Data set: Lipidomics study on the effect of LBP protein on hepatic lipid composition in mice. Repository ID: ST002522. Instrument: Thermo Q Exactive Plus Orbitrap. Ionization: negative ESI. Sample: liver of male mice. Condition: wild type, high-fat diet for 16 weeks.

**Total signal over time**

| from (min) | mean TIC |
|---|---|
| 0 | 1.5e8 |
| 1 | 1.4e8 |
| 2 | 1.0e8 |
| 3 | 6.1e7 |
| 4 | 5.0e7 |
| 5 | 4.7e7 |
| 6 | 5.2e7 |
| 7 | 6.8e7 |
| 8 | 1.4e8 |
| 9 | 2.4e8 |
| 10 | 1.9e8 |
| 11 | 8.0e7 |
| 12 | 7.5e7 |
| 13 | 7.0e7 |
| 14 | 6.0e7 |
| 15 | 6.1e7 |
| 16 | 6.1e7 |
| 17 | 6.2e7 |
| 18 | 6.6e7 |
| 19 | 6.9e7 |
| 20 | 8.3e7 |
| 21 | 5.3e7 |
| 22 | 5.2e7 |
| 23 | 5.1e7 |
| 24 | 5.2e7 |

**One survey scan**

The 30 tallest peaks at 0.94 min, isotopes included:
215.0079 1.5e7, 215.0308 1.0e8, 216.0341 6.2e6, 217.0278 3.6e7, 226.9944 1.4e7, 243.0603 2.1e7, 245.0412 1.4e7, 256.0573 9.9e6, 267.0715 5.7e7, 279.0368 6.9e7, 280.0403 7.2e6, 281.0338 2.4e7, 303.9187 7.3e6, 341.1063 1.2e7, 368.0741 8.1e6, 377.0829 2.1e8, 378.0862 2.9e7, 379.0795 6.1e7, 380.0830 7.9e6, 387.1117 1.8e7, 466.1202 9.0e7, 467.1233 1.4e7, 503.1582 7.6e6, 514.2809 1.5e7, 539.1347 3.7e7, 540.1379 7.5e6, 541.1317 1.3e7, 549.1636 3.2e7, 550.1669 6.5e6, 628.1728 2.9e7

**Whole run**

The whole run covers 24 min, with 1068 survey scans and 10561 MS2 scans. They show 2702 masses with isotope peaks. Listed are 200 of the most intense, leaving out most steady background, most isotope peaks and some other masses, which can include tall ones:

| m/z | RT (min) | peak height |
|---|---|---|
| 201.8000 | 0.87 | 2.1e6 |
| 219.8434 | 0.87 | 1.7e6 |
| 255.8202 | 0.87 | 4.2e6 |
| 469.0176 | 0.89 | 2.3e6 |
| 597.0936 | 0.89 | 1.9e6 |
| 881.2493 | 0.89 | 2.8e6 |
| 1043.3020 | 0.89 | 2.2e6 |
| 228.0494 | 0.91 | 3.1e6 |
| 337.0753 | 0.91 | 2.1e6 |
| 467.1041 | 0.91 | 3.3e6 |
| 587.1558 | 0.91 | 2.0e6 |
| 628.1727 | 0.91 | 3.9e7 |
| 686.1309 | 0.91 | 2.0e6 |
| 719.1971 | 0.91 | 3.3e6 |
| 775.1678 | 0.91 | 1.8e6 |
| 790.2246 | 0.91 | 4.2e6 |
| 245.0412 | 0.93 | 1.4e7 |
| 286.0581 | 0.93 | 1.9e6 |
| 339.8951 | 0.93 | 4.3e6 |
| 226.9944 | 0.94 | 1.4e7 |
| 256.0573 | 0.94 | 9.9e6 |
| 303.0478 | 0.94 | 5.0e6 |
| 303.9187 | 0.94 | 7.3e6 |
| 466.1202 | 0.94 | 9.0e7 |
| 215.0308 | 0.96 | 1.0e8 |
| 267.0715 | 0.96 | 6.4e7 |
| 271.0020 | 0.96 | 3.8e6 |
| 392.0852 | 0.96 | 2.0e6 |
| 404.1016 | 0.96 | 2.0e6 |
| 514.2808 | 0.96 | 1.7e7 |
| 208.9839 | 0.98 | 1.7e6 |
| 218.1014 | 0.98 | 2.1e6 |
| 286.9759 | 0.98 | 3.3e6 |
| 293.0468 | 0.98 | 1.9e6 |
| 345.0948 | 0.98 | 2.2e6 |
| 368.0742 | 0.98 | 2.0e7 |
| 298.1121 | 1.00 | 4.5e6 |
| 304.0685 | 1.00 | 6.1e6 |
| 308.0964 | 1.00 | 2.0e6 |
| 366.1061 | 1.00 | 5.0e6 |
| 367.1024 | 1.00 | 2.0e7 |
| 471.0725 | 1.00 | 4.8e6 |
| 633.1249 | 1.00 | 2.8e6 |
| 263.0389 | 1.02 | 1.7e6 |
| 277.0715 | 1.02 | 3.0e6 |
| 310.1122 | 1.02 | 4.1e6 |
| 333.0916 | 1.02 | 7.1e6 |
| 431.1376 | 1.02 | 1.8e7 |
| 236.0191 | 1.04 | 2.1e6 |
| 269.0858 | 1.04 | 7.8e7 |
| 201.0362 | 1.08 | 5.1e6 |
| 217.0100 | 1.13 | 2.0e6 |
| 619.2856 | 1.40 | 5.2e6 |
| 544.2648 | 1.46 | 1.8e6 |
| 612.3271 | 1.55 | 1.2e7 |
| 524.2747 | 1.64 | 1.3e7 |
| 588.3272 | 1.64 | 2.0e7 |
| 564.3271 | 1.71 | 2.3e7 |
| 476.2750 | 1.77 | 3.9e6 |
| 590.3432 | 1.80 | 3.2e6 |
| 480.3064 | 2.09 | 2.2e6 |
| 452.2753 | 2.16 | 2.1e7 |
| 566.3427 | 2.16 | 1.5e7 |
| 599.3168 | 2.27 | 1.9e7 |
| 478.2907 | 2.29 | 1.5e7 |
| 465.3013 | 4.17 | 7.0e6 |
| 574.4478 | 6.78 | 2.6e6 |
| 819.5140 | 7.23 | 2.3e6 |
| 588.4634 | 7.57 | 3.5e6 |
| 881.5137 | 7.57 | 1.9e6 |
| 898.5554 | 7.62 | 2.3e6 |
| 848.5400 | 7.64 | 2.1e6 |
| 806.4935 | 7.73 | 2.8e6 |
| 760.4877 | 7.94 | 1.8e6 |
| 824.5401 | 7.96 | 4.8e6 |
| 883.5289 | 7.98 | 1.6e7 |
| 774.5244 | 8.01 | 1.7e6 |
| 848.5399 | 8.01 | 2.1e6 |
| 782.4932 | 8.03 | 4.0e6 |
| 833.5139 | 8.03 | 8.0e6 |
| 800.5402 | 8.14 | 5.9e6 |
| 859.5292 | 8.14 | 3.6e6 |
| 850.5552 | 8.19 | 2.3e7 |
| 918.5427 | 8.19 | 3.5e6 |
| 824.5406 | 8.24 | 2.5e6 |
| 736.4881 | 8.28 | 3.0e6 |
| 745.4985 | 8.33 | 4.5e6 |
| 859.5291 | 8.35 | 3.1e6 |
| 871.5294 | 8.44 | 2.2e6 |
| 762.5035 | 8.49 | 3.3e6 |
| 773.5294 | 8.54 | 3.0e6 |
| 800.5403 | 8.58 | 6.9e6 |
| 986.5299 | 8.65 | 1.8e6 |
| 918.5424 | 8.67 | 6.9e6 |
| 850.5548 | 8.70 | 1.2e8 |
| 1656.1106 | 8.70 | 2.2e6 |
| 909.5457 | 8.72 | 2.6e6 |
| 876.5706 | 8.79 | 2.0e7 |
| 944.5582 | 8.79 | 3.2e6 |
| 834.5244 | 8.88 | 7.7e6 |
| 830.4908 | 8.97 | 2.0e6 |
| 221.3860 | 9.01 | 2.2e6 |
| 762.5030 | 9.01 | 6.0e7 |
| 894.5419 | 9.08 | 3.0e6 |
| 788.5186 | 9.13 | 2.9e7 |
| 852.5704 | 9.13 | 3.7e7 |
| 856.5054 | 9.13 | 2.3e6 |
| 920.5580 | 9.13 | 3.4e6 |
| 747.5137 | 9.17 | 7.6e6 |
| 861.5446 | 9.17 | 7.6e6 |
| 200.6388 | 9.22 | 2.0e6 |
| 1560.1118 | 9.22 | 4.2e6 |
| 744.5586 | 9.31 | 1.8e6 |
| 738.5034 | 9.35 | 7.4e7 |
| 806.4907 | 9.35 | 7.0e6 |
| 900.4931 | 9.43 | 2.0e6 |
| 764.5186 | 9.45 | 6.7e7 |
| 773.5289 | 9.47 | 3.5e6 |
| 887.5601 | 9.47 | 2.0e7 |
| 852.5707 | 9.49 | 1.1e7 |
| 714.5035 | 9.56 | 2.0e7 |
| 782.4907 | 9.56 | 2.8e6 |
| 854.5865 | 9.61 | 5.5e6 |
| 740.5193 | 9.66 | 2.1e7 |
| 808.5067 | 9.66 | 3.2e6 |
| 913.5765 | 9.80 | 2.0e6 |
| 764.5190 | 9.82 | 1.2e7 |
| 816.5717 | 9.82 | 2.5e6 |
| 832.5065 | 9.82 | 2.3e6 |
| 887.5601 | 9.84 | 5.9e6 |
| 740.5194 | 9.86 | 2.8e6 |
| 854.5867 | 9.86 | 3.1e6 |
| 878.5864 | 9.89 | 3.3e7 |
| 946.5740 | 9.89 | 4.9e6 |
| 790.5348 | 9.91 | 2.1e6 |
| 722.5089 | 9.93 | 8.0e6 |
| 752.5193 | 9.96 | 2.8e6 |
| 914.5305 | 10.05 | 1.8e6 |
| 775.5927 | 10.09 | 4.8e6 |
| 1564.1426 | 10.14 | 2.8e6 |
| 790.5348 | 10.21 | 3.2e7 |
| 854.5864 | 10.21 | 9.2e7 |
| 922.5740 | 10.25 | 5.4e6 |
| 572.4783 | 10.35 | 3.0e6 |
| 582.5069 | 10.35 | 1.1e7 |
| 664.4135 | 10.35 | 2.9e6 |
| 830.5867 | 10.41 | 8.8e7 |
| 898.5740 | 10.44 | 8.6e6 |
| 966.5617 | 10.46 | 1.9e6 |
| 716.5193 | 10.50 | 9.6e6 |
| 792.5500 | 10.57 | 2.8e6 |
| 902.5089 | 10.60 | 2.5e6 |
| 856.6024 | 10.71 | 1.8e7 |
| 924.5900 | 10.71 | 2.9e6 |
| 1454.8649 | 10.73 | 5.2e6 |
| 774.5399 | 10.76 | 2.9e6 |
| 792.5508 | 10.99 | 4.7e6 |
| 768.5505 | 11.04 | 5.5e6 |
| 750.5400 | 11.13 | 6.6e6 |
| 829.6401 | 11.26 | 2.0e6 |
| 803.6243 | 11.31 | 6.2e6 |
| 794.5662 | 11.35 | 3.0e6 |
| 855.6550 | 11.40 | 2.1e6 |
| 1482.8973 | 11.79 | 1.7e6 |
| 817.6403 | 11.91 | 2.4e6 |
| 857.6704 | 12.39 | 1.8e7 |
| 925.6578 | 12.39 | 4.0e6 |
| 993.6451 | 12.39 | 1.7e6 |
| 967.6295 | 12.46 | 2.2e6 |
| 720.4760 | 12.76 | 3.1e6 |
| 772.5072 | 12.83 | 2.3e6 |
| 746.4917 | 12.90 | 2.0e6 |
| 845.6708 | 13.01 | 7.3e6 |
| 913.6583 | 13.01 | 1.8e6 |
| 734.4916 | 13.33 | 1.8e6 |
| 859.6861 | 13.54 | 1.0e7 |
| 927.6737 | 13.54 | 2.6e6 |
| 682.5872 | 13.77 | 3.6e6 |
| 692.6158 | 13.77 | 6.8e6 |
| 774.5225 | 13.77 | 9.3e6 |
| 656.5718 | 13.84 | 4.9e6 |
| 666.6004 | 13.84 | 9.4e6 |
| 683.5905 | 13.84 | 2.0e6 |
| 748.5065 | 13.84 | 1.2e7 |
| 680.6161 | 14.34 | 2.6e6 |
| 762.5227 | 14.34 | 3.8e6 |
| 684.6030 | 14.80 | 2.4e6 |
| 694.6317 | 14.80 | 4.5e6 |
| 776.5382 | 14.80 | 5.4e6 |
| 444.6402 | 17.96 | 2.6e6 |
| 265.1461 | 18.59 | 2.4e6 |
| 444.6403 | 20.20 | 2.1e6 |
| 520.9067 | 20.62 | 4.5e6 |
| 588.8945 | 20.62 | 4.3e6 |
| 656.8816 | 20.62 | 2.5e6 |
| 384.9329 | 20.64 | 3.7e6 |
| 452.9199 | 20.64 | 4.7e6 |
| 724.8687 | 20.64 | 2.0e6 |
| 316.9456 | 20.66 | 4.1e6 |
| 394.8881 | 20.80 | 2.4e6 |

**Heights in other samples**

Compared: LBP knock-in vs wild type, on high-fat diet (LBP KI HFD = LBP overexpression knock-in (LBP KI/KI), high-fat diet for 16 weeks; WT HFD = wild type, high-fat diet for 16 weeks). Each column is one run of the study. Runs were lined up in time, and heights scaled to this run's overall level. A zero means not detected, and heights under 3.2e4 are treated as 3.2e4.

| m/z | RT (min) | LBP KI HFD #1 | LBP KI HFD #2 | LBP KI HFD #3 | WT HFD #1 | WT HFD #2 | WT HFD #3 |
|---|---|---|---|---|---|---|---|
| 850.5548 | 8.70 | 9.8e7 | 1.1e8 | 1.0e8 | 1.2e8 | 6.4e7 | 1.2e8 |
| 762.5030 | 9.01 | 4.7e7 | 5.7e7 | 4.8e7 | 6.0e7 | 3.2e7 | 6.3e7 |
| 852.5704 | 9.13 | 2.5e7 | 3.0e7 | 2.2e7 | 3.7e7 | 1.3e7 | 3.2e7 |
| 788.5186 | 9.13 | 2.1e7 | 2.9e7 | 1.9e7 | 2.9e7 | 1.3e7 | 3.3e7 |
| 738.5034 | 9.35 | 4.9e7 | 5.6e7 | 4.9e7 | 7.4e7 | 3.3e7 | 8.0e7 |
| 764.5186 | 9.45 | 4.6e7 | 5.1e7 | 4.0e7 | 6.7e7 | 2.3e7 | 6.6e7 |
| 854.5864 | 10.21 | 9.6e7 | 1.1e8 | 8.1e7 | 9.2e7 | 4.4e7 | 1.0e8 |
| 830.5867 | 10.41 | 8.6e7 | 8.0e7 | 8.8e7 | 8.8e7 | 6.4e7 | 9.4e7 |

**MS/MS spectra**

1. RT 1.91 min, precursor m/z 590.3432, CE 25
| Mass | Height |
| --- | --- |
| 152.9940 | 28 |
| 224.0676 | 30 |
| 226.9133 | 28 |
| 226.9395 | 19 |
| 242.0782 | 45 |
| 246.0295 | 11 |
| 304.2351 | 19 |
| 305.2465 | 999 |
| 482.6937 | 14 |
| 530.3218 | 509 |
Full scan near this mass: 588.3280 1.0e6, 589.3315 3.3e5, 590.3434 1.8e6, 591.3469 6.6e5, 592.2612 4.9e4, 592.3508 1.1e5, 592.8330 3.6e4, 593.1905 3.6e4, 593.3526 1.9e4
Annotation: Fragments are those of a lysophosphatidylcholine. Mass fits LPC 20:3, C28H52NO7P, as [M+HCOO]-.
Peaks:
- 242.0782 = C7H17NO6P-
- 305.2465 = C20H33O2-
- 530.3218 = C27H49NO7P- (loss of C2H4O2)

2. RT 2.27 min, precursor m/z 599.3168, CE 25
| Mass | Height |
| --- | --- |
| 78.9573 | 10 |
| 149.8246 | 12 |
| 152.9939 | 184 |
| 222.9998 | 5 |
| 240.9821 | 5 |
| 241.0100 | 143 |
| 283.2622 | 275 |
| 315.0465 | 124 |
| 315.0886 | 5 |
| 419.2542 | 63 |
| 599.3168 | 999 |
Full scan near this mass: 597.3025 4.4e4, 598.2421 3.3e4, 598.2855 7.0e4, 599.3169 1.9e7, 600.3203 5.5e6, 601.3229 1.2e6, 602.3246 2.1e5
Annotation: LPI 18:0, C27H53O12P, [M-H]-; lysophosphatidylinositol by its class-specific fragments.
Peaks:
- 152.9939 = C3H6O5P-
- 241.0100 = C6H10O8P-
- 283.2622 = C18H35O2-
- 315.0465 = C9H16O10P-
- 419.2542 = C21H40O6P-
- 599.3168 = C27H52O12P- (precursor)

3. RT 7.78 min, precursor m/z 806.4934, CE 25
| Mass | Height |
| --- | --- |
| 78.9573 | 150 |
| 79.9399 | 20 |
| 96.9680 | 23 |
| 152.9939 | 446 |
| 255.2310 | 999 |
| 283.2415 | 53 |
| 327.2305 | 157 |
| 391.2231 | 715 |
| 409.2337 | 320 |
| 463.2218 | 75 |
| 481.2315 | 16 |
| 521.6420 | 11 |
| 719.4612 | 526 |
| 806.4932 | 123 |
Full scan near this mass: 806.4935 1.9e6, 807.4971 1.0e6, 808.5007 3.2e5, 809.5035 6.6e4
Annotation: Fragments are those of a phosphatidylserine. Mass fits PS 16:0_22:6, C44H74NO10P, as [M-H]-. Double-bond positions are not determined.
Peaks:
- 152.9939 = C3H6O5P-
- 255.2310 = C16H31O2-
- 283.2415 = C21H31-
- 327.2305 = C22H31O2-
- 391.2231 = C19H36O6P-
- 409.2337 = C19H38O7P-
- 463.2218 = C25H36O6P-
- 719.4612 = C41H68O8P- (loss of C3H5NO2)
- 806.4932 = C44H73NO10P- (precursor)

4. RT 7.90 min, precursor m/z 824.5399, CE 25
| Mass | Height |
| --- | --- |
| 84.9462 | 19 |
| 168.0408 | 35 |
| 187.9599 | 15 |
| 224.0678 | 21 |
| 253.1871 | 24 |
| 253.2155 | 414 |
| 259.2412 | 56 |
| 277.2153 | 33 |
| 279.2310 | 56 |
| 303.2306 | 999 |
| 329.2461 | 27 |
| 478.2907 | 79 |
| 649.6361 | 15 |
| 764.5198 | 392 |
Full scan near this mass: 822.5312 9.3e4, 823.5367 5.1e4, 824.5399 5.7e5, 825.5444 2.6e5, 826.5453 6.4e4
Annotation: phosphatidylcholine; PC 16:1_20:4; C44H78NO8P; [M+HCOO]-.
Peaks:
- 253.2155 = C16H29O2-
- 259.2412 = C19H31-
- 279.2310 = C18H31O2-
- 303.2306 = C20H31O2-
- 478.2907 = C23H45NO7P-
- 764.5198 = C43H75NO8P- (loss of C2H4O2)

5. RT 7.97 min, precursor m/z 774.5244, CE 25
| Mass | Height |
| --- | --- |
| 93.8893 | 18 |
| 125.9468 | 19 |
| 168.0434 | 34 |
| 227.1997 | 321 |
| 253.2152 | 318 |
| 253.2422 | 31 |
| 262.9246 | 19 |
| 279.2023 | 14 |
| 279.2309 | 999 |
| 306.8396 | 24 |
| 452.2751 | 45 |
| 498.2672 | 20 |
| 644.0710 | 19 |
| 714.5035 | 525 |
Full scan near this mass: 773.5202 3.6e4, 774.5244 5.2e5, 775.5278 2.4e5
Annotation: phosphatidylcholine; PC 32:2; C40H76NO8P; [M+HCOO]-.
Peaks:
- 227.1997 = C14H27O2-
- 253.2152 = C16H29O2-
- 279.2309 = C18H31O2-
- 452.2751 = C21H43NO7P-
- 714.5035 = C39H73NO8P- (loss of C2H4O2)

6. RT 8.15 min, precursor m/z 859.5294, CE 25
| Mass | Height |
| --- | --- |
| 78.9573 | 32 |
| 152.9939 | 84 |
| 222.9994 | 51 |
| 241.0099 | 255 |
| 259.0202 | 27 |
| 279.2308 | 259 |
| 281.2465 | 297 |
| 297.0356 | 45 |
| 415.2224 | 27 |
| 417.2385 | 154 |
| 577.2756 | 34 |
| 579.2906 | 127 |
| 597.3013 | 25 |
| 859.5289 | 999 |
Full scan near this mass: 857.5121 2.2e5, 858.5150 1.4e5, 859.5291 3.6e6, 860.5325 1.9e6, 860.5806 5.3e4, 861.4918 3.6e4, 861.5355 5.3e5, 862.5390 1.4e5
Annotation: Fragments are those of a phosphatidylinositol. Mass fits PI 18:1_18:2, C45H81O13P, as [M-H]-.
Peaks:
- 152.9939 = C3H6O5P-
- 222.9994 = C6H8O7P-
- 241.0099 = C6H10O8P-
- 259.0202 = C6H12O9P-
- 279.2308 = C18H31O2-
- 281.2465 = C18H33O2-
- 297.0356 = C9H14O9P-
- 415.2224 = C21H36O6P-
- 417.2385 = C21H38O6P-
- 577.2756 = C27H46O11P-
- 579.2906 = C27H48O11P-
- 597.3013 = C27H50O12P-
- 859.5289 = C45H80O13P- (precursor)

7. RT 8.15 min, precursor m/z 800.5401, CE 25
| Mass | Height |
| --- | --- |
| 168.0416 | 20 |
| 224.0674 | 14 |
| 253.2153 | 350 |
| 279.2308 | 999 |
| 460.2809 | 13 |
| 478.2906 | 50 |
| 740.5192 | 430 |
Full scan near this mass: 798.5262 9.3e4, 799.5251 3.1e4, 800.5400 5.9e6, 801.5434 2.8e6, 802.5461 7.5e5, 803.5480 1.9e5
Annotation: Lipid: PC 16:1_18:2 (C42H78NO8P, [M+HCOO]-).
Peaks:
- 253.2153 = C16H29O2-
- 279.2308 = C18H31O2-
- 478.2906 = C23H45NO7P-
- 740.5192 = C41H75NO8P- (loss of C2H4O2)

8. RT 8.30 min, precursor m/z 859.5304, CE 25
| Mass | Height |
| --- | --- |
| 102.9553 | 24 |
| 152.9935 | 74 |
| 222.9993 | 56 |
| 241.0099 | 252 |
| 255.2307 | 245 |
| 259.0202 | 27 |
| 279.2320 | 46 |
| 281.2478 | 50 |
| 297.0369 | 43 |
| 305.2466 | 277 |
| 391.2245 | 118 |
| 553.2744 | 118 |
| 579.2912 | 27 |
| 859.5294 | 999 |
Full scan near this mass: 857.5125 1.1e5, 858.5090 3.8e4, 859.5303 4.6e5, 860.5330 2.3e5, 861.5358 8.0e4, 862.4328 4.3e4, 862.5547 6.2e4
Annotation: [M-H]- of PI 16:0_20:3, C45H81O13P (rule-based lipid annotation). Chain lengths come from the fragments; sn-positions and double-bond positions are open.
Peaks:
- 222.9993 = C6H8O7P-
- 241.0099 = C6H10O8P-
- 255.2307 = C16H31O2-
- 259.0202 = C6H12O9P-
- 305.2466 = C20H33O2-
- 391.2245 = C26H31O3-
- 553.2744 = C25H46O11P-
- 579.2912 = C27H48O11P-
- 859.5294 = C45H80O13P- (precursor)

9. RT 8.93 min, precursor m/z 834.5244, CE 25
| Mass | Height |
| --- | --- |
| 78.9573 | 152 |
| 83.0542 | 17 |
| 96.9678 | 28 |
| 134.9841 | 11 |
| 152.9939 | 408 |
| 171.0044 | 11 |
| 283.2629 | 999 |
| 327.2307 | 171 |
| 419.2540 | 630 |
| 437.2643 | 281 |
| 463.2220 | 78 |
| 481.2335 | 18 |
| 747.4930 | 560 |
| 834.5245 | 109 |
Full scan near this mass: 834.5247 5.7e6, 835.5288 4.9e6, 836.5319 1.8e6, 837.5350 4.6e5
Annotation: PS 18:0_22:6, C46H78NO10P, [M-H]-; phosphatidylserine by its class-specific fragments.
Peaks:
- 152.9939 = C3H6O5P-
- 283.2629 = C18H35O2-
- 327.2307 = C22H31O2-
- 419.2540 = C21H40O6P-
- 437.2643 = C21H42O7P-
- 463.2220 = C25H36O6P-
- 747.4930 = C43H72O8P- (loss of C3H5NO2)
- 834.5245 = C46H77NO10P- (precursor)

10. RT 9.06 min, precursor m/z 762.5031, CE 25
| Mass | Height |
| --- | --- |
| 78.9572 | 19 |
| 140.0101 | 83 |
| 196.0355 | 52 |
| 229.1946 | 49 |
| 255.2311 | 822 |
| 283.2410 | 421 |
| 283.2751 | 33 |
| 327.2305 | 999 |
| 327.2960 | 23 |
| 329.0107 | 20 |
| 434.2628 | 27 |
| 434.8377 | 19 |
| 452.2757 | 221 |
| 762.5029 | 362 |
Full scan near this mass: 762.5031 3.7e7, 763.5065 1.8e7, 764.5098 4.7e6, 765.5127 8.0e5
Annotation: phosphatidylethanolamine; PE 16:0_22:6; C43H74NO8P; [M-H]-. Double-bond positions are not determined.
Peaks:
- 140.0101 = C2H7NO4P-
- 229.1946 = C17H25-
- 255.2311 = C16H31O2-
- 283.2410 = C21H31-
- 327.2305 = C22H31O2-
- 762.5029 = C43H73NO8P- (precursor)

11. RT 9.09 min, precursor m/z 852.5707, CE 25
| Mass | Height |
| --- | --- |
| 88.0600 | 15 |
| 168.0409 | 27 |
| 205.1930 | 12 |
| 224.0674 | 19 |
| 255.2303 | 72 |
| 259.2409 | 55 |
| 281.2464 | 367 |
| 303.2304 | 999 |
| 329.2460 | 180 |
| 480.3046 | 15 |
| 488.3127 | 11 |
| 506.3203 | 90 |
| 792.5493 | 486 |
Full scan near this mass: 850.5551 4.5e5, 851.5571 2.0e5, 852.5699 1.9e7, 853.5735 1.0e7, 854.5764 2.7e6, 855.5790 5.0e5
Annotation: phosphatidylcholine; PC 18:1_20:4; C46H82NO8P; [M+HCOO]-. Double-bond positions are not determined.
Peaks:
- 255.2303 = C16H31O2-
- 259.2409 = C19H31-
- 281.2464 = C18H33O2-
- 303.2304 = C20H31O2-
- 329.2460 = C22H33O2-
- 506.3203 = C25H49NO7P-
- 792.5493 = C45H79NO8P- (loss of C2H4O2)

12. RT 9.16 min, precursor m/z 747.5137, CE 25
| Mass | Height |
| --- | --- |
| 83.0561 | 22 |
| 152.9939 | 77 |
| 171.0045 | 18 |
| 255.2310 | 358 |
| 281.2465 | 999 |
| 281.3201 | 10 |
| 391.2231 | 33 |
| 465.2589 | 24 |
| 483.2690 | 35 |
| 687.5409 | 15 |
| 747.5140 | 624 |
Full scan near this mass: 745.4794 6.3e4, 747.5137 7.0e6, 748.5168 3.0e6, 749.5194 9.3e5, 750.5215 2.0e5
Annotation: Fragments are those of a phosphatidylglycerol (or its isomer BMP). Mass fits PG 16:0_18:1, C40H77O10P, as [M-H]-. Chain lengths come from the fragments; sn-positions and double-bond positions are open.
Peaks:
- 152.9939 = C3H6O5P-
- 255.2310 = C16H31O2-
- 281.2465 = C18H33O2-
- 747.5140 = C40H76O10P- (precursor)

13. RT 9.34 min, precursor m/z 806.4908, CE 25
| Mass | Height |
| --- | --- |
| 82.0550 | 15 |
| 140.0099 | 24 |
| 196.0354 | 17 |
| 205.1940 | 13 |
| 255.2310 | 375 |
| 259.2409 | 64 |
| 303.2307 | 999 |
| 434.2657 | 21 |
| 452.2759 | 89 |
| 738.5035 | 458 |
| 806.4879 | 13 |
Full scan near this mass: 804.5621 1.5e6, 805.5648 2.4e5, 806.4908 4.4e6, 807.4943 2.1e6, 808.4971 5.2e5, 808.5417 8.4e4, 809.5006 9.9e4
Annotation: [M-H+HCOONa]- of PE 36:4, C41H74NO8P. This ion alone may not settle the call. Estimated probability 0.91.
Peaks:
- 255.2310 = C16H31O2-
- 259.2409 = C19H31-
- 303.2307 = C20H31O2-
- 738.5035 = C41H73NO8P- (loss of CHNaO2)
- 806.4879 = C42H74NNaO10P- (precursor)

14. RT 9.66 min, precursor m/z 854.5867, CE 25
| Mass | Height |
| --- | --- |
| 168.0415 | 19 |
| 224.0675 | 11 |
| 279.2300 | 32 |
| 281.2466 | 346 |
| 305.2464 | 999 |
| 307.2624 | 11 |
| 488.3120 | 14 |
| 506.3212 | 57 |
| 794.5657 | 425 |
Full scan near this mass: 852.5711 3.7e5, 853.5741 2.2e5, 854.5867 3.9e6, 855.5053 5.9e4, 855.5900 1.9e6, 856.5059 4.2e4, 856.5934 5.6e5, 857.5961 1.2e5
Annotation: Level 3: PC 18:1_20:3 | C46H84NO8P | [M+HCOO]-.
Peaks:
- 281.2466 = C18H33O2-
- 305.2464 = C20H33O2-
- 506.3212 = C25H49NO7P-
- 794.5657 = C45H81NO8P- (loss of C2H4O2)

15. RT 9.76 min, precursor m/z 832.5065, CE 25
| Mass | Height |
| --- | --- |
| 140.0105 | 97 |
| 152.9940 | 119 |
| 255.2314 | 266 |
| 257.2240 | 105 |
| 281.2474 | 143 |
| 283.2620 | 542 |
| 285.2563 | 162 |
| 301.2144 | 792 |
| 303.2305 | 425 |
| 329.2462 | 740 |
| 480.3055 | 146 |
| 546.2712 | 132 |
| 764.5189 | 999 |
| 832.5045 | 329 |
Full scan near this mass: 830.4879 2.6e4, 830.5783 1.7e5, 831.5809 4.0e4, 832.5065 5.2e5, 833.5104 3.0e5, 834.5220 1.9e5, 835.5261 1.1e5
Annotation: Likely the lipid PE 38:5 (C43H76NO8P, [M-H+HCOONa]-). This ion alone may not settle the call. Estimated probability 0.89.
Peaks:
- 255.2314 = C16H31O2-
- 281.2474 = C18H33O2-
- 283.2620 = C18H35O2-
- 285.2563 = C21H33-
- 301.2144 = C20H29O2-
- 303.2305 = C20H31O2-
- 329.2462 = C22H33O2-
- 764.5189 = C43H75NO8P- (loss of CHNaO2)
- 832.5045 = C44H76NNaO10P- (precursor)

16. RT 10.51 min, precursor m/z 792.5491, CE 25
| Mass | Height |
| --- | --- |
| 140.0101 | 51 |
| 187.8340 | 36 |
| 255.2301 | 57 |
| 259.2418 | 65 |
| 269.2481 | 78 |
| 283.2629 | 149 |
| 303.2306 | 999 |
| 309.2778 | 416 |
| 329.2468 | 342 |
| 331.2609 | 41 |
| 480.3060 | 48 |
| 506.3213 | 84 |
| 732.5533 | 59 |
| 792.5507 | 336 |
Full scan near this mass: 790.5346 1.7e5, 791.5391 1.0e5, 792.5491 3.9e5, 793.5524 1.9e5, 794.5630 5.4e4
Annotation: PE 40:5, C45H80NO8P, [M-H]-; phosphatidylethanolamine by its class-specific fragments.
Peaks:
- 140.0101 = C2H7NO4P-
- 255.2301 = C16H31O2-
- 259.2418 = C19H31-
- 283.2629 = C18H35O2-
- 303.2306 = C20H31O2-
- 309.2778 = C20H37O2-
- 329.2468 = C22H33O2-
- 331.2609 = C22H35O2-
- 480.3060 = C23H47NO7P-
- 506.3213 = C25H49NO7P-
- 792.5507 = C45H79NO8P- (precursor)

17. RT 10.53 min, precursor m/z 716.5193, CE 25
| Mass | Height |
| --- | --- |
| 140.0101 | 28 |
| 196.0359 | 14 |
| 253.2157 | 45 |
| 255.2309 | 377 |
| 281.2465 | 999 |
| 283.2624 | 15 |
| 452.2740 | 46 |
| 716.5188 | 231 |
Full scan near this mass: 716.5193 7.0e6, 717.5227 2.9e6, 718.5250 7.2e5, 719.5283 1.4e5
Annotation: phosphatidylethanolamine; PE 16:0_18:1; C39H76NO8P; [M-H]-. Double-bond positions are not determined.
Peaks:
- 253.2157 = C16H29O2-
- 255.2309 = C16H31O2-
- 281.2465 = C18H33O2-
- 452.2740 = C21H43NO7P-
- 716.5188 = C39H75NO8P- (precursor)

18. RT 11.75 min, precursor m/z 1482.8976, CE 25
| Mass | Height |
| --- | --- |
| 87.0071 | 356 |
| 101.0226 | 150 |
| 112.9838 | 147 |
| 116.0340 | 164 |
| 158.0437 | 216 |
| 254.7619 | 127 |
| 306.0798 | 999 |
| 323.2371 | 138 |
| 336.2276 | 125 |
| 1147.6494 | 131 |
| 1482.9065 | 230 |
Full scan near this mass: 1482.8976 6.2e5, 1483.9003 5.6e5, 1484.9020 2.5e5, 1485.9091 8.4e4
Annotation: [M-H]- of C73H133N3O27; a weak lead is CCCCCCCCCCCCCC=CC(O)C(COC1OC(CO)C(OC2OC(CO)C(OC3OC(CO)C(O)C(O)C3NC(C)=O)C(OC3(C(=O)O)CC(O)C(NC(=O)CO)C(C(O)C(O)CO)O3)C2O)C(O)C1O)NC(=O)CCCCCCCCCCCCCCCCCCCCCCC or something close to it. Estimated probability 0.51.
Peaks:
- 116.0340 = C4H6NO3-
- 158.0437 = C6H8NO4-
- 306.0798 = C11H16NO9-
- 336.2276 = C18H30N3O3-
- 1147.6494 = C53H99N2O24-
- 1482.9065 = C73H132N3O27- (precursor)
Structure candidates for C73H133N3O27 [M-H]-, most likely first:
- CCCCCCCCCCCCCC=CC(O)C(COC1OC(CO)C(OC2OC(CO)C(OC3OC(CO)C(O)C(O)C3NC(C)=O)C(OC3(C(=O)O)CC(O)C(NC(=O)CO)C(C(O)C(O)CO)O3)C2O)C(O)C1O)NC(=O)CCCCCCCCCCCCCCCCCCCCCCC: 0.36
- other: 0.64

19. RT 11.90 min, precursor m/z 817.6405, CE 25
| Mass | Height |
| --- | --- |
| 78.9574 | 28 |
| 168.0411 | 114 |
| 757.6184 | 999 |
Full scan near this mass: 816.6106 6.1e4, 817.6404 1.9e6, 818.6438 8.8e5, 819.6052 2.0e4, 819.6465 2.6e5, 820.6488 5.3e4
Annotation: [M+HCOO]- of SM 39:1;O2, C44H89N2O6P. Estimated probability 0.99.
Peaks:
- 168.0411 = C4H11NO4P-
- 757.6184 = C43H86N2O6P- (loss of C2H4O2)

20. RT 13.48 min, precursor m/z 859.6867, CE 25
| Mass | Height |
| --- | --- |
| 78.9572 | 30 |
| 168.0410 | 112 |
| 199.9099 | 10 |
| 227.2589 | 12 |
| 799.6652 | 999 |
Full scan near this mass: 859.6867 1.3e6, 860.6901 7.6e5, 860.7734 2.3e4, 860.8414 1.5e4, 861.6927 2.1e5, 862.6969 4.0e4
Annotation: Level 3: SM 42:1;O2 | C47H95N2O6P | [M+HCOO]-. Only the total of carbons and double bonds is known.
Peaks:
- 168.0410 = C4H11NO4P-
- 799.6652 = C46H92N2O6P- (loss of C2H4O2)

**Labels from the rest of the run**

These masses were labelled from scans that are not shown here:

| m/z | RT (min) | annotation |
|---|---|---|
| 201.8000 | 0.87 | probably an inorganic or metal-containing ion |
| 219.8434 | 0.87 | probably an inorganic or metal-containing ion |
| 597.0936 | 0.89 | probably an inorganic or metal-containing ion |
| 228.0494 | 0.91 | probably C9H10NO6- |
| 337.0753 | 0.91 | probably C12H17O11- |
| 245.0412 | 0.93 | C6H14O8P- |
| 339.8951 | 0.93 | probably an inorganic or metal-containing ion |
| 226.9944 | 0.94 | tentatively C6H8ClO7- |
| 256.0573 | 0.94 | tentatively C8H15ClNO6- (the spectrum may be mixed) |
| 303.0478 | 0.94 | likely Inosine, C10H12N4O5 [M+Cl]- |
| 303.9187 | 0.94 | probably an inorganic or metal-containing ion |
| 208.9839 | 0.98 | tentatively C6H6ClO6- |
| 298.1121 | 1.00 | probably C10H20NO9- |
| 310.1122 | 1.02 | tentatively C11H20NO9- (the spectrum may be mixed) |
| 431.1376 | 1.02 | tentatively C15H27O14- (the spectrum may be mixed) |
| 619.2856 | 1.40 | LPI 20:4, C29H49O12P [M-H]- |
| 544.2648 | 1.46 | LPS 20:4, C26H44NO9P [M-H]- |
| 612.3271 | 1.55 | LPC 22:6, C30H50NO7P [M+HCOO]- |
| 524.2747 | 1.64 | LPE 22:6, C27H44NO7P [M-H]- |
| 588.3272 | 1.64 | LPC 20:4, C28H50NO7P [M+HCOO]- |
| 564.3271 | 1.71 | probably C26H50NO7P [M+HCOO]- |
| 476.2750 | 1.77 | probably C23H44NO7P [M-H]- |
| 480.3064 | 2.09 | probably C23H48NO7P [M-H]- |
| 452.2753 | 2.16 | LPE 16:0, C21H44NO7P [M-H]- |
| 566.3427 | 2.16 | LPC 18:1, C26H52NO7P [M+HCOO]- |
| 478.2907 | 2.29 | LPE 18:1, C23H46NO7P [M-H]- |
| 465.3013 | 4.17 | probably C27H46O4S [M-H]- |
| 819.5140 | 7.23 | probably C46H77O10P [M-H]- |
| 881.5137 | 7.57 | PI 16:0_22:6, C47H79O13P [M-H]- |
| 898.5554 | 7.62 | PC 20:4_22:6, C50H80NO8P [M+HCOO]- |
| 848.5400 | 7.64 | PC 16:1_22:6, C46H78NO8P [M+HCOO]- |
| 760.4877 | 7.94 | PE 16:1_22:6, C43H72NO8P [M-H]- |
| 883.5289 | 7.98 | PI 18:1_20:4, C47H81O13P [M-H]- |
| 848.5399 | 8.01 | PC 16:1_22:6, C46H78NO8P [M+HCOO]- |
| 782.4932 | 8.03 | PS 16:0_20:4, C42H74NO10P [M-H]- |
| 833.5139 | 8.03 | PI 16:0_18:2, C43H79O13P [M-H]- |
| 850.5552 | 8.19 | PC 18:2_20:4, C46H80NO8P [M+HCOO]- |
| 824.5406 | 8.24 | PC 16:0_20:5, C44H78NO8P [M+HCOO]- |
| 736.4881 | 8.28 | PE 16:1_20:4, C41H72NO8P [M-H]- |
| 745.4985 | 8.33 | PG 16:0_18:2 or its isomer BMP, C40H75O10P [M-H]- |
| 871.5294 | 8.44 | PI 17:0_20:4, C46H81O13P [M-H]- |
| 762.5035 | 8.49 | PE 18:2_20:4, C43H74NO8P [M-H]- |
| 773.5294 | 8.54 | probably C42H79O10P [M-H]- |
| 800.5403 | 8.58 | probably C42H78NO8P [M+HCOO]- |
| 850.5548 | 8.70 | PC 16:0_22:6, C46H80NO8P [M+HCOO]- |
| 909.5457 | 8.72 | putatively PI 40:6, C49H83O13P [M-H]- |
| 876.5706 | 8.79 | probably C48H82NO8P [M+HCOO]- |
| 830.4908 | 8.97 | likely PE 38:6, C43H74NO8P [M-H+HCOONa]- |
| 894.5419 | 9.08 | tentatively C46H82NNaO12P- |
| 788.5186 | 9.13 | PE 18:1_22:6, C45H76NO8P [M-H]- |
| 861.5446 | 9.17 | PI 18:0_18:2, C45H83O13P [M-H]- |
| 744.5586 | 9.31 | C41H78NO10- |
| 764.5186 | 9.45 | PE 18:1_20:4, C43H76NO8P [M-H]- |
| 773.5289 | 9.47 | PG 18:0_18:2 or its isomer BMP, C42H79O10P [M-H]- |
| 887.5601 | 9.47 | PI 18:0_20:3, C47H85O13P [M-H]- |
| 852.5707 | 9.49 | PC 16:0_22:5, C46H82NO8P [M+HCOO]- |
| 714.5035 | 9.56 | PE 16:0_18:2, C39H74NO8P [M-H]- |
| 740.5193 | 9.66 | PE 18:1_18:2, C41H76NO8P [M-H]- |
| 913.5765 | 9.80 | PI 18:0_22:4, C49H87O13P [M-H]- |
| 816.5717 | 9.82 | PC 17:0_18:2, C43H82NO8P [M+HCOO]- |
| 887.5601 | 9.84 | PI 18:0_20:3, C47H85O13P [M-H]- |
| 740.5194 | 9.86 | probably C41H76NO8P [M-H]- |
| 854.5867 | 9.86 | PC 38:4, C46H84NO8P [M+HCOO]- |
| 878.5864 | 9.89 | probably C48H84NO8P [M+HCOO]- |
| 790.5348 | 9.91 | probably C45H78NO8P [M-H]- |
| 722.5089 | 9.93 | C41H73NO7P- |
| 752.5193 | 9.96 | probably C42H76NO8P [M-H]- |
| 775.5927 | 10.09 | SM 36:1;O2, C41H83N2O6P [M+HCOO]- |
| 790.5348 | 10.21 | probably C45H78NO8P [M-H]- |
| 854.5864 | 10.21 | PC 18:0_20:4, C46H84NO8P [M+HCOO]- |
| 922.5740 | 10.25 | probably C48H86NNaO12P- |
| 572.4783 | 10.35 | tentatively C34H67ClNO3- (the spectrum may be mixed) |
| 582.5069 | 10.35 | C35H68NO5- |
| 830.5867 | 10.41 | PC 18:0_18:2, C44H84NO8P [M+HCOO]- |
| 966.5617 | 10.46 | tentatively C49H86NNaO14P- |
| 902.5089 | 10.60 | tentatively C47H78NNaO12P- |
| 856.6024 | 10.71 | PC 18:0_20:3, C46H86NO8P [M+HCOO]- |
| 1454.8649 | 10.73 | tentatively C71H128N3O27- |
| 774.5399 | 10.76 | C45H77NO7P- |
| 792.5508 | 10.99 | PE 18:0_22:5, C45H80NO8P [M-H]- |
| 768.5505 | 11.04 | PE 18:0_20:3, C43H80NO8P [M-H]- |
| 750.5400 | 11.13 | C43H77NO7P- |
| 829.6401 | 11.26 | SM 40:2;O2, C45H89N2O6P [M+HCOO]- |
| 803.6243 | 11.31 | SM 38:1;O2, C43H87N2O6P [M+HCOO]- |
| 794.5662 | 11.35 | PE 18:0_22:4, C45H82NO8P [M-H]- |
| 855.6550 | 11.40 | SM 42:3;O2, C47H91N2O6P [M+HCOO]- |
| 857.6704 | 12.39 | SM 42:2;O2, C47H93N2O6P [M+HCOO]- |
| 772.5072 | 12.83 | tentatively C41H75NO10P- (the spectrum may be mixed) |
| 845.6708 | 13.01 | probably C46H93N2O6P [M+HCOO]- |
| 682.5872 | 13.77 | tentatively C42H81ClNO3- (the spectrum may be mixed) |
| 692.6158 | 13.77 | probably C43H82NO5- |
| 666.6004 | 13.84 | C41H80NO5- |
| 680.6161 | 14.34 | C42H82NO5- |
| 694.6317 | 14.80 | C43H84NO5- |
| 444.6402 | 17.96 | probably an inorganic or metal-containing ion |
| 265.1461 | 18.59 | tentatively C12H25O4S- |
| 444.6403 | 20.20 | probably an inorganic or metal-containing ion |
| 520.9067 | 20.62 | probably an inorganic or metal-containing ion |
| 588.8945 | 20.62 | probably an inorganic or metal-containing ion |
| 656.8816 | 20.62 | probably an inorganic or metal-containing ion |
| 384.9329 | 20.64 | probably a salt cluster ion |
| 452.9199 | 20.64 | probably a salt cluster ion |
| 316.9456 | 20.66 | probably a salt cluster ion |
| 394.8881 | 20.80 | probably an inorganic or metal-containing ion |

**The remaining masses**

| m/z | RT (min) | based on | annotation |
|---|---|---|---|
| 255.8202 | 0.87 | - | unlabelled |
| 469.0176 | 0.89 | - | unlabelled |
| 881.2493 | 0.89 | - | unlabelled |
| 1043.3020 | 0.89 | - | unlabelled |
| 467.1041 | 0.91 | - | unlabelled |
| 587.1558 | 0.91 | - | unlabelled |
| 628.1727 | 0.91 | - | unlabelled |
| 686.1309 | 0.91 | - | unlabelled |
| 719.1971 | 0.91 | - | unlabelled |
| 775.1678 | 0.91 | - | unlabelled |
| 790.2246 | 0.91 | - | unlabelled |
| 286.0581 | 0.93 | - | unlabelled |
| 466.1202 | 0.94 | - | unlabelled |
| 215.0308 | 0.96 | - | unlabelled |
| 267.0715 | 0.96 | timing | probably [M-H]- of the molecule that gives 303.0478 (likely Inosine) |
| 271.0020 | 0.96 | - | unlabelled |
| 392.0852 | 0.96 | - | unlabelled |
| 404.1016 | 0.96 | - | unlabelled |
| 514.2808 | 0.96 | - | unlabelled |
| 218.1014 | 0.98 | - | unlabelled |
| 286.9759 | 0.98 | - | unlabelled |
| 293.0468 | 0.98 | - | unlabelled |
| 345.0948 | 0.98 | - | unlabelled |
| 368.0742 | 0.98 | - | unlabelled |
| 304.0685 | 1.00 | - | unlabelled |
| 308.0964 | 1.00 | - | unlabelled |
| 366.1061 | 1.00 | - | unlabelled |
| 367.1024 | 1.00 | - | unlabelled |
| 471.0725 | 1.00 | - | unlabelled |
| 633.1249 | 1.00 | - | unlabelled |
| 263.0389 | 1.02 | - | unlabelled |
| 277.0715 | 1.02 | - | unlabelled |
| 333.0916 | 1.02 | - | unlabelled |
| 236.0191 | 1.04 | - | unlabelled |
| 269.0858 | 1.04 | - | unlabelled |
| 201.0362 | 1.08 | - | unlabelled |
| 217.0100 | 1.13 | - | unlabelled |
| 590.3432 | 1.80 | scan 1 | LPC 20:3, C28H52NO7P [M+HCOO]- |
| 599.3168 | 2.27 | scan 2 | LPI 18:0, C27H53O12P [M-H]- |
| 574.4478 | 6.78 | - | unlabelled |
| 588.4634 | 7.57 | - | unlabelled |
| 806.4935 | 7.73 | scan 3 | PS 16:0_22:6, C44H74NO10P [M-H]- |
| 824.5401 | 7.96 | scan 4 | PC 16:1_20:4, C44H78NO8P [M+HCOO]- |
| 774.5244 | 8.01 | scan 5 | PC 32:2, C40H76NO8P [M+HCOO]- |
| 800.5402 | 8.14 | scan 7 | PC 16:1_18:2, C42H78NO8P [M+HCOO]- |
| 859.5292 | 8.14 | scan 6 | PI 18:1_18:2, C45H81O13P [M-H]- |
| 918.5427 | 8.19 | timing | probably [M+HCOO+HCOONa]- of the molecule that gives 850.5552 (PC 18:2_20:4) |
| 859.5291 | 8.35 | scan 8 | PI 16:0_20:3, C45H81O13P [M-H]- |
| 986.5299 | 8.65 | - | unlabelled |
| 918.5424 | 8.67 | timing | probably [M+HCOO+HCOONa]- of the molecule that gives 850.5548 (PC 16:0_22:6) |
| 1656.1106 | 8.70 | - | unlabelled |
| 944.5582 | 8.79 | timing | probably [M+HCOO+HCOONa]- of the molecule that gives 876.5706 (C48H82NO8P) |
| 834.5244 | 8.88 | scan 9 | PS 18:0_22:6, C46H78NO10P [M-H]- |
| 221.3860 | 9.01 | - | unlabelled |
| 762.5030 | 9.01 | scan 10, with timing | probably [M-H]- of the molecule that gives 830.4908 (likely PE 38:6) |
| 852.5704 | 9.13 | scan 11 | PC 18:1_20:4, C46H82NO8P [M+HCOO]- |
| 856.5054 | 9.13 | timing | probably [M-H+HCOONa]- of the molecule that gives 788.5186 (PE 18:1_22:6) |
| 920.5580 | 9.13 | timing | probably [M+HCOO+HCOONa]- of the molecule that gives 852.5704 (PC 18:1_20:4) |
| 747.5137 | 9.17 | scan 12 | PG 16:0_18:1 or its isomer BMP, C40H77O10P [M-H]- |
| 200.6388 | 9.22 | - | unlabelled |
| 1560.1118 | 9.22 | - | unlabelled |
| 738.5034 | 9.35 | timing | probably [M-H]- of the molecule that gives 806.4907 (likely PE 36:4) |
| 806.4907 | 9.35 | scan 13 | likely PE 36:4, C41H74NO8P [M-H+HCOONa]- |
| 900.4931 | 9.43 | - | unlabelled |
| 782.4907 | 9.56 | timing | probably [M-H+HCOONa]- of the molecule that gives 714.5035 (PE 16:0_18:2) |
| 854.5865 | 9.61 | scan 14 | PC 18:1_20:3, C46H84NO8P [M+HCOO]- |
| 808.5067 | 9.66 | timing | probably [M-H+HCOONa]- of the molecule that gives 740.5193 (PE 18:1_18:2) |
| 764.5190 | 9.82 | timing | probably [M-H]- of the molecule that gives 832.5065 (likely PE 38:5) |
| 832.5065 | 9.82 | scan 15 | likely PE 38:5, C43H76NO8P [M-H+HCOONa]- |
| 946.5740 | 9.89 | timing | probably [M+HCOO+HCOONa]- of the molecule that gives 878.5864 (C48H84NO8P) |
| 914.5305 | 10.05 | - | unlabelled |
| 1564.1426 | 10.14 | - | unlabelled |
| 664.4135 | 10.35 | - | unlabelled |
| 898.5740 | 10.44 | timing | probably [M+HCOO+HCOONa]- of the molecule that gives 830.5867 (PC 18:0_18:2) |
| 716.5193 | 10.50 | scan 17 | PE 16:0_18:1, C39H76NO8P [M-H]- |
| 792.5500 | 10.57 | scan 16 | PE 40:5, C45H80NO8P [M-H]- |
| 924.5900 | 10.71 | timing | probably [M+HCOO+HCOONa]- of the molecule that gives 856.6024 (PC 18:0_20:3) |
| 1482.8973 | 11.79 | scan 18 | tentatively CCCCCCCCCCCCCC=CC(O)C(COC1OC(CO)C(OC2OC(CO)C(OC3OC(CO)C(O)C(O)C3NC(C)=O)C(OC3(C(=O)O)CC(O)C(NC(=O)CO)C(C(O)C(O)CO)O3)C2O)C(O)C1O)NC(=O)CCCCCCCCCCCCCCCCCCCCCCC or an isomer, C73H133N3O27 [M-H]- |
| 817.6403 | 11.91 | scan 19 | SM 39:1;O2, C44H89N2O6P [M+HCOO]- |
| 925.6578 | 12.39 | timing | probably [M+HCOO+HCOONa]- of the molecule that gives 857.6704 (SM 42:2;O2) |
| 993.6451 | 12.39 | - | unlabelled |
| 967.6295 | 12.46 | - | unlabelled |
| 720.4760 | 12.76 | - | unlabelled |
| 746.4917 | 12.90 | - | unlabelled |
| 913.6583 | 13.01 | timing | probably [M+HCOO+HCOONa]- of the molecule that gives 845.6708 (C46H93N2O6P) |
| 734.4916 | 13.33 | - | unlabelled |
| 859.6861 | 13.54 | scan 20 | SM 42:1;O2, C47H95N2O6P [M+HCOO]- |
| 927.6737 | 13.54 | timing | probably [M+HCOO+HCOONa]- of the molecule that gives 859.6861 (SM 42:1;O2) |
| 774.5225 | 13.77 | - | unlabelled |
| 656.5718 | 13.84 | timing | probably [M+Cl]- of the molecule that gives 666.6004 (C40H79NO3) |
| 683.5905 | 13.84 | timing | probably [M+NO3]- of the molecule that gives 666.6004 (C40H79NO3) |
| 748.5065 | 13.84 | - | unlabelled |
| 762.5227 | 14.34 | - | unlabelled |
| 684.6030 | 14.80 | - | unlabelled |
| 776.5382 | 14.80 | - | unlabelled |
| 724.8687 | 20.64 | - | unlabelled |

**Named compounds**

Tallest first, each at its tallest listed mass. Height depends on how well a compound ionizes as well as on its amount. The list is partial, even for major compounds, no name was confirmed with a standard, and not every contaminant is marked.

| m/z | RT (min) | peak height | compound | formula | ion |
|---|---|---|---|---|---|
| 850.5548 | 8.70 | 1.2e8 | PC 16:0_22:6 | C46H80NO8P | [M+HCOO]- |
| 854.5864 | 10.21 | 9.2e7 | PC 18:0_20:4 | C46H84NO8P | [M+HCOO]- |
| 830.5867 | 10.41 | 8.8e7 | PC 18:0_18:2 | C44H84NO8P | [M+HCOO]- |
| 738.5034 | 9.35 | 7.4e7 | likely PE 36:4 | C41H74NO8P | probably [M-H]- |
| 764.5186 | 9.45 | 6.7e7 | PE 18:1_20:4 | C43H76NO8P | [M-H]- |
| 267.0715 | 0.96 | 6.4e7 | likely Inosine | C10H12N4O5 | probably [M-H]- |
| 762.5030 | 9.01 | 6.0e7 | likely PE 38:6 | C43H74NO8P | probably [M-H]- |
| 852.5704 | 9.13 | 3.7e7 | PC 18:1_20:4 | C46H82NO8P | [M+HCOO]- |
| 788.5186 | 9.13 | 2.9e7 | PE 18:1_22:6 | C45H76NO8P | [M-H]- |
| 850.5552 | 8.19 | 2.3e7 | PC 18:2_20:4 | C46H80NO8P | [M+HCOO]- |
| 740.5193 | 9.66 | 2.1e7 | PE 18:1_18:2 | C41H76NO8P | [M-H]- |
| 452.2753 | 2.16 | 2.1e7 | LPE 16:0 | C21H44NO7P | [M-H]- |
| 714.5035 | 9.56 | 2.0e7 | PE 16:0_18:2 | C39H74NO8P | [M-H]- |
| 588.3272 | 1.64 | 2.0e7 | LPC 20:4 | C28H50NO7P | [M+HCOO]- |
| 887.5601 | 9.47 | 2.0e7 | PI 18:0_20:3 | C47H85O13P | [M-H]- |
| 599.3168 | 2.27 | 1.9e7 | LPI 18:0 | C27H53O12P | [M-H]- |
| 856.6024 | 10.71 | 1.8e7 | PC 18:0_20:3 | C46H86NO8P | [M+HCOO]- |
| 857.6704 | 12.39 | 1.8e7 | SM 42:2;O2 | C47H93N2O6P | [M+HCOO]- |
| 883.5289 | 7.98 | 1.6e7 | PI 18:1_20:4 | C47H81O13P | [M-H]- |
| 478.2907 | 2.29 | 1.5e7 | LPE 18:1 | C23H46NO7P | [M-H]- |
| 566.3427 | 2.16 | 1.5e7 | LPC 18:1 | C26H52NO7P | [M+HCOO]- |
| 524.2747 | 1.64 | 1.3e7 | LPE 22:6 | C27H44NO7P | [M-H]- |
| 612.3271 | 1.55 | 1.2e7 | LPC 22:6 | C30H50NO7P | [M+HCOO]- |
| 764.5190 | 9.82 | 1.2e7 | likely PE 38:5 | C43H76NO8P | probably [M-H]- |
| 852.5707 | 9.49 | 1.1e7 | PC 16:0_22:5 | C46H82NO8P | [M+HCOO]- |
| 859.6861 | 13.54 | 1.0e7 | SM 42:1;O2 | C47H95N2O6P | [M+HCOO]- |
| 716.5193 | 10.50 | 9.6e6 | PE 16:0_18:1 | C39H76NO8P | [M-H]- |
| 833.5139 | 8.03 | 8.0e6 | PI 16:0_18:2 | C43H79O13P | [M-H]- |
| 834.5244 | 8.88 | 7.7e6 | PS 18:0_22:6 | C46H78NO10P | [M-H]- |
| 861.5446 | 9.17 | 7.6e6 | PI 18:0_18:2 | C45H83O13P | [M-H]- |
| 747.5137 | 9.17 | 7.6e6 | PG 16:0_18:1 or its isomer BMP | C40H77O10P | [M-H]- |
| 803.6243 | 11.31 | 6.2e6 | SM 38:1;O2 | C43H87N2O6P | [M+HCOO]- |
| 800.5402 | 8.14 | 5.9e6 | PC 16:1_18:2 | C42H78NO8P | [M+HCOO]- |
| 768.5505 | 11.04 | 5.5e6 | PE 18:0_20:3 | C43H80NO8P | [M-H]- |
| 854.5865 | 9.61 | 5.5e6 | PC 18:1_20:3 | C46H84NO8P | [M+HCOO]- |
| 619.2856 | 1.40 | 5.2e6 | LPI 20:4 | C29H49O12P | [M-H]- |
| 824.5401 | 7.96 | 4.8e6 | PC 16:1_20:4 | C44H78NO8P | [M+HCOO]- |
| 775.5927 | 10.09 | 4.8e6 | SM 36:1;O2 | C41H83N2O6P | [M+HCOO]- |
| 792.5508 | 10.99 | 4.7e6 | PE 18:0_22:5 | C45H80NO8P | [M-H]- |
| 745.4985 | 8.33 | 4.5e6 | PG 16:0_18:2 or its isomer BMP | C40H75O10P | [M-H]- |
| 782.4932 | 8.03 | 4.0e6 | PS 16:0_20:4 | C42H74NO10P | [M-H]- |
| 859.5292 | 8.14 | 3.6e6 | PI 18:1_18:2 | C45H81O13P | [M-H]- |
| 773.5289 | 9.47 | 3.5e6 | PG 18:0_18:2 or its isomer BMP | C42H79O10P | [M-H]- |
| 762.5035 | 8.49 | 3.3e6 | PE 18:2_20:4 | C43H74NO8P | [M-H]- |
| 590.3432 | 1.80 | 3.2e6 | LPC 20:3 | C28H52NO7P | [M+HCOO]- |
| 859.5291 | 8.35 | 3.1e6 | PI 16:0_20:3 | C45H81O13P | [M-H]- |
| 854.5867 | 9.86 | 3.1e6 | PC 38:4 | C46H84NO8P | [M+HCOO]- |
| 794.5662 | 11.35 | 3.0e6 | PE 18:0_22:4 | C45H82NO8P | [M-H]- |
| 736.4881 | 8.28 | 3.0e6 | PE 16:1_20:4 | C41H72NO8P | [M-H]- |
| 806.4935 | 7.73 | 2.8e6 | PS 16:0_22:6 | C44H74NO10P | [M-H]- |
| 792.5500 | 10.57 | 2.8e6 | PE 40:5 | C45H80NO8P | [M-H]- |
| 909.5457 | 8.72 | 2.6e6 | putatively PI 40:6 | C49H83O13P | [M-H]- |
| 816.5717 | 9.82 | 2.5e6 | PC 17:0_18:2 | C43H82NO8P | [M+HCOO]- |
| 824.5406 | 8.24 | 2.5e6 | PC 16:0_20:5 | C44H78NO8P | [M+HCOO]- |
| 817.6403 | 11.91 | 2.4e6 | SM 39:1;O2 | C44H89N2O6P | [M+HCOO]- |
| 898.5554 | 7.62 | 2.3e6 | PC 20:4_22:6 | C50H80NO8P | [M+HCOO]- |
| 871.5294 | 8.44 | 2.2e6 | PI 17:0_20:4 | C46H81O13P | [M-H]- |
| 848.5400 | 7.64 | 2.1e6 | PC 16:1_22:6 | C46H78NO8P | [M+HCOO]- |
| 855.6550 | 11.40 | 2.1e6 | SM 42:3;O2 | C47H91N2O6P | [M+HCOO]- |
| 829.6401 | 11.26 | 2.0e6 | SM 40:2;O2 | C45H89N2O6P | [M+HCOO]- |
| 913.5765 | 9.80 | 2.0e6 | PI 18:0_22:4 | C49H87O13P | [M-H]- |
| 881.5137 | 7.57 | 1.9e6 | PI 16:0_22:6 | C47H79O13P | [M-H]- |
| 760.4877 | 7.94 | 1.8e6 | PE 16:1_22:6 | C43H72NO8P | [M-H]- |
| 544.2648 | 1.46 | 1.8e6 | LPS 20:4 | C26H44NO9P | [M-H]- |
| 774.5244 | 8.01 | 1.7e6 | PC 32:2 | C40H76NO8P | [M+HCOO]- |
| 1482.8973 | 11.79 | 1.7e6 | tentatively CCCCCCCCCCCCCC=CC(O)C(COC1OC(CO)C(OC2OC(CO)C(OC3OC(CO)C(O)C(O)C3NC(C)=O)C(OC3(C(=O)O)CC(O)C(NC(=O)CO)C(C(O)C(O)CO)O3)C2O)C(O)C1O)NC(=O)CCCCCCCCCCCCCCCCCCCCCCC or an isomer | C73H133N3O27 | [M-H]- |

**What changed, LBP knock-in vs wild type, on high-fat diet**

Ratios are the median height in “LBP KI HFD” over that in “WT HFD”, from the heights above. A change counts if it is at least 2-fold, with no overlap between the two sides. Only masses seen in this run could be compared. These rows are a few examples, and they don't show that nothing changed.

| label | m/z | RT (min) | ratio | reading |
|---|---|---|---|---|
| PC 18:0_20:4, C46H84NO8P [M+HCOO]- | 854.5864 | 10.21 | 1 | no clear change |
| PC 18:0_18:2, C44H84NO8P [M+HCOO]- | 830.5867 | 10.41 | 0.98 | no clear change |
| PC 16:0_22:6, C46H80NO8P [M+HCOO]- | 850.5548 | 8.70 | 0.83 | no clear change |
| probably [M-H]- of the molecule that gives 830.4908 (likely PE 38:6) | 762.5030 | 9.01 | 0.8 | no clear change |
| PC 18:1_20:4, C46H82NO8P [M+HCOO]- | 852.5704 | 9.13 | 0.78 | no clear change |
| PE 18:1_22:6, C45H76NO8P [M-H]- | 788.5186 | 9.13 | 0.72 | no clear change |
| PE 18:1_20:4, C43H76NO8P [M-H]- | 764.5186 | 9.45 | 0.7 | no clear change |
| probably [M-H]- of the molecule that gives 806.4907 (likely PE 36:4) | 738.5034 | 9.35 | 0.66 | no clear change |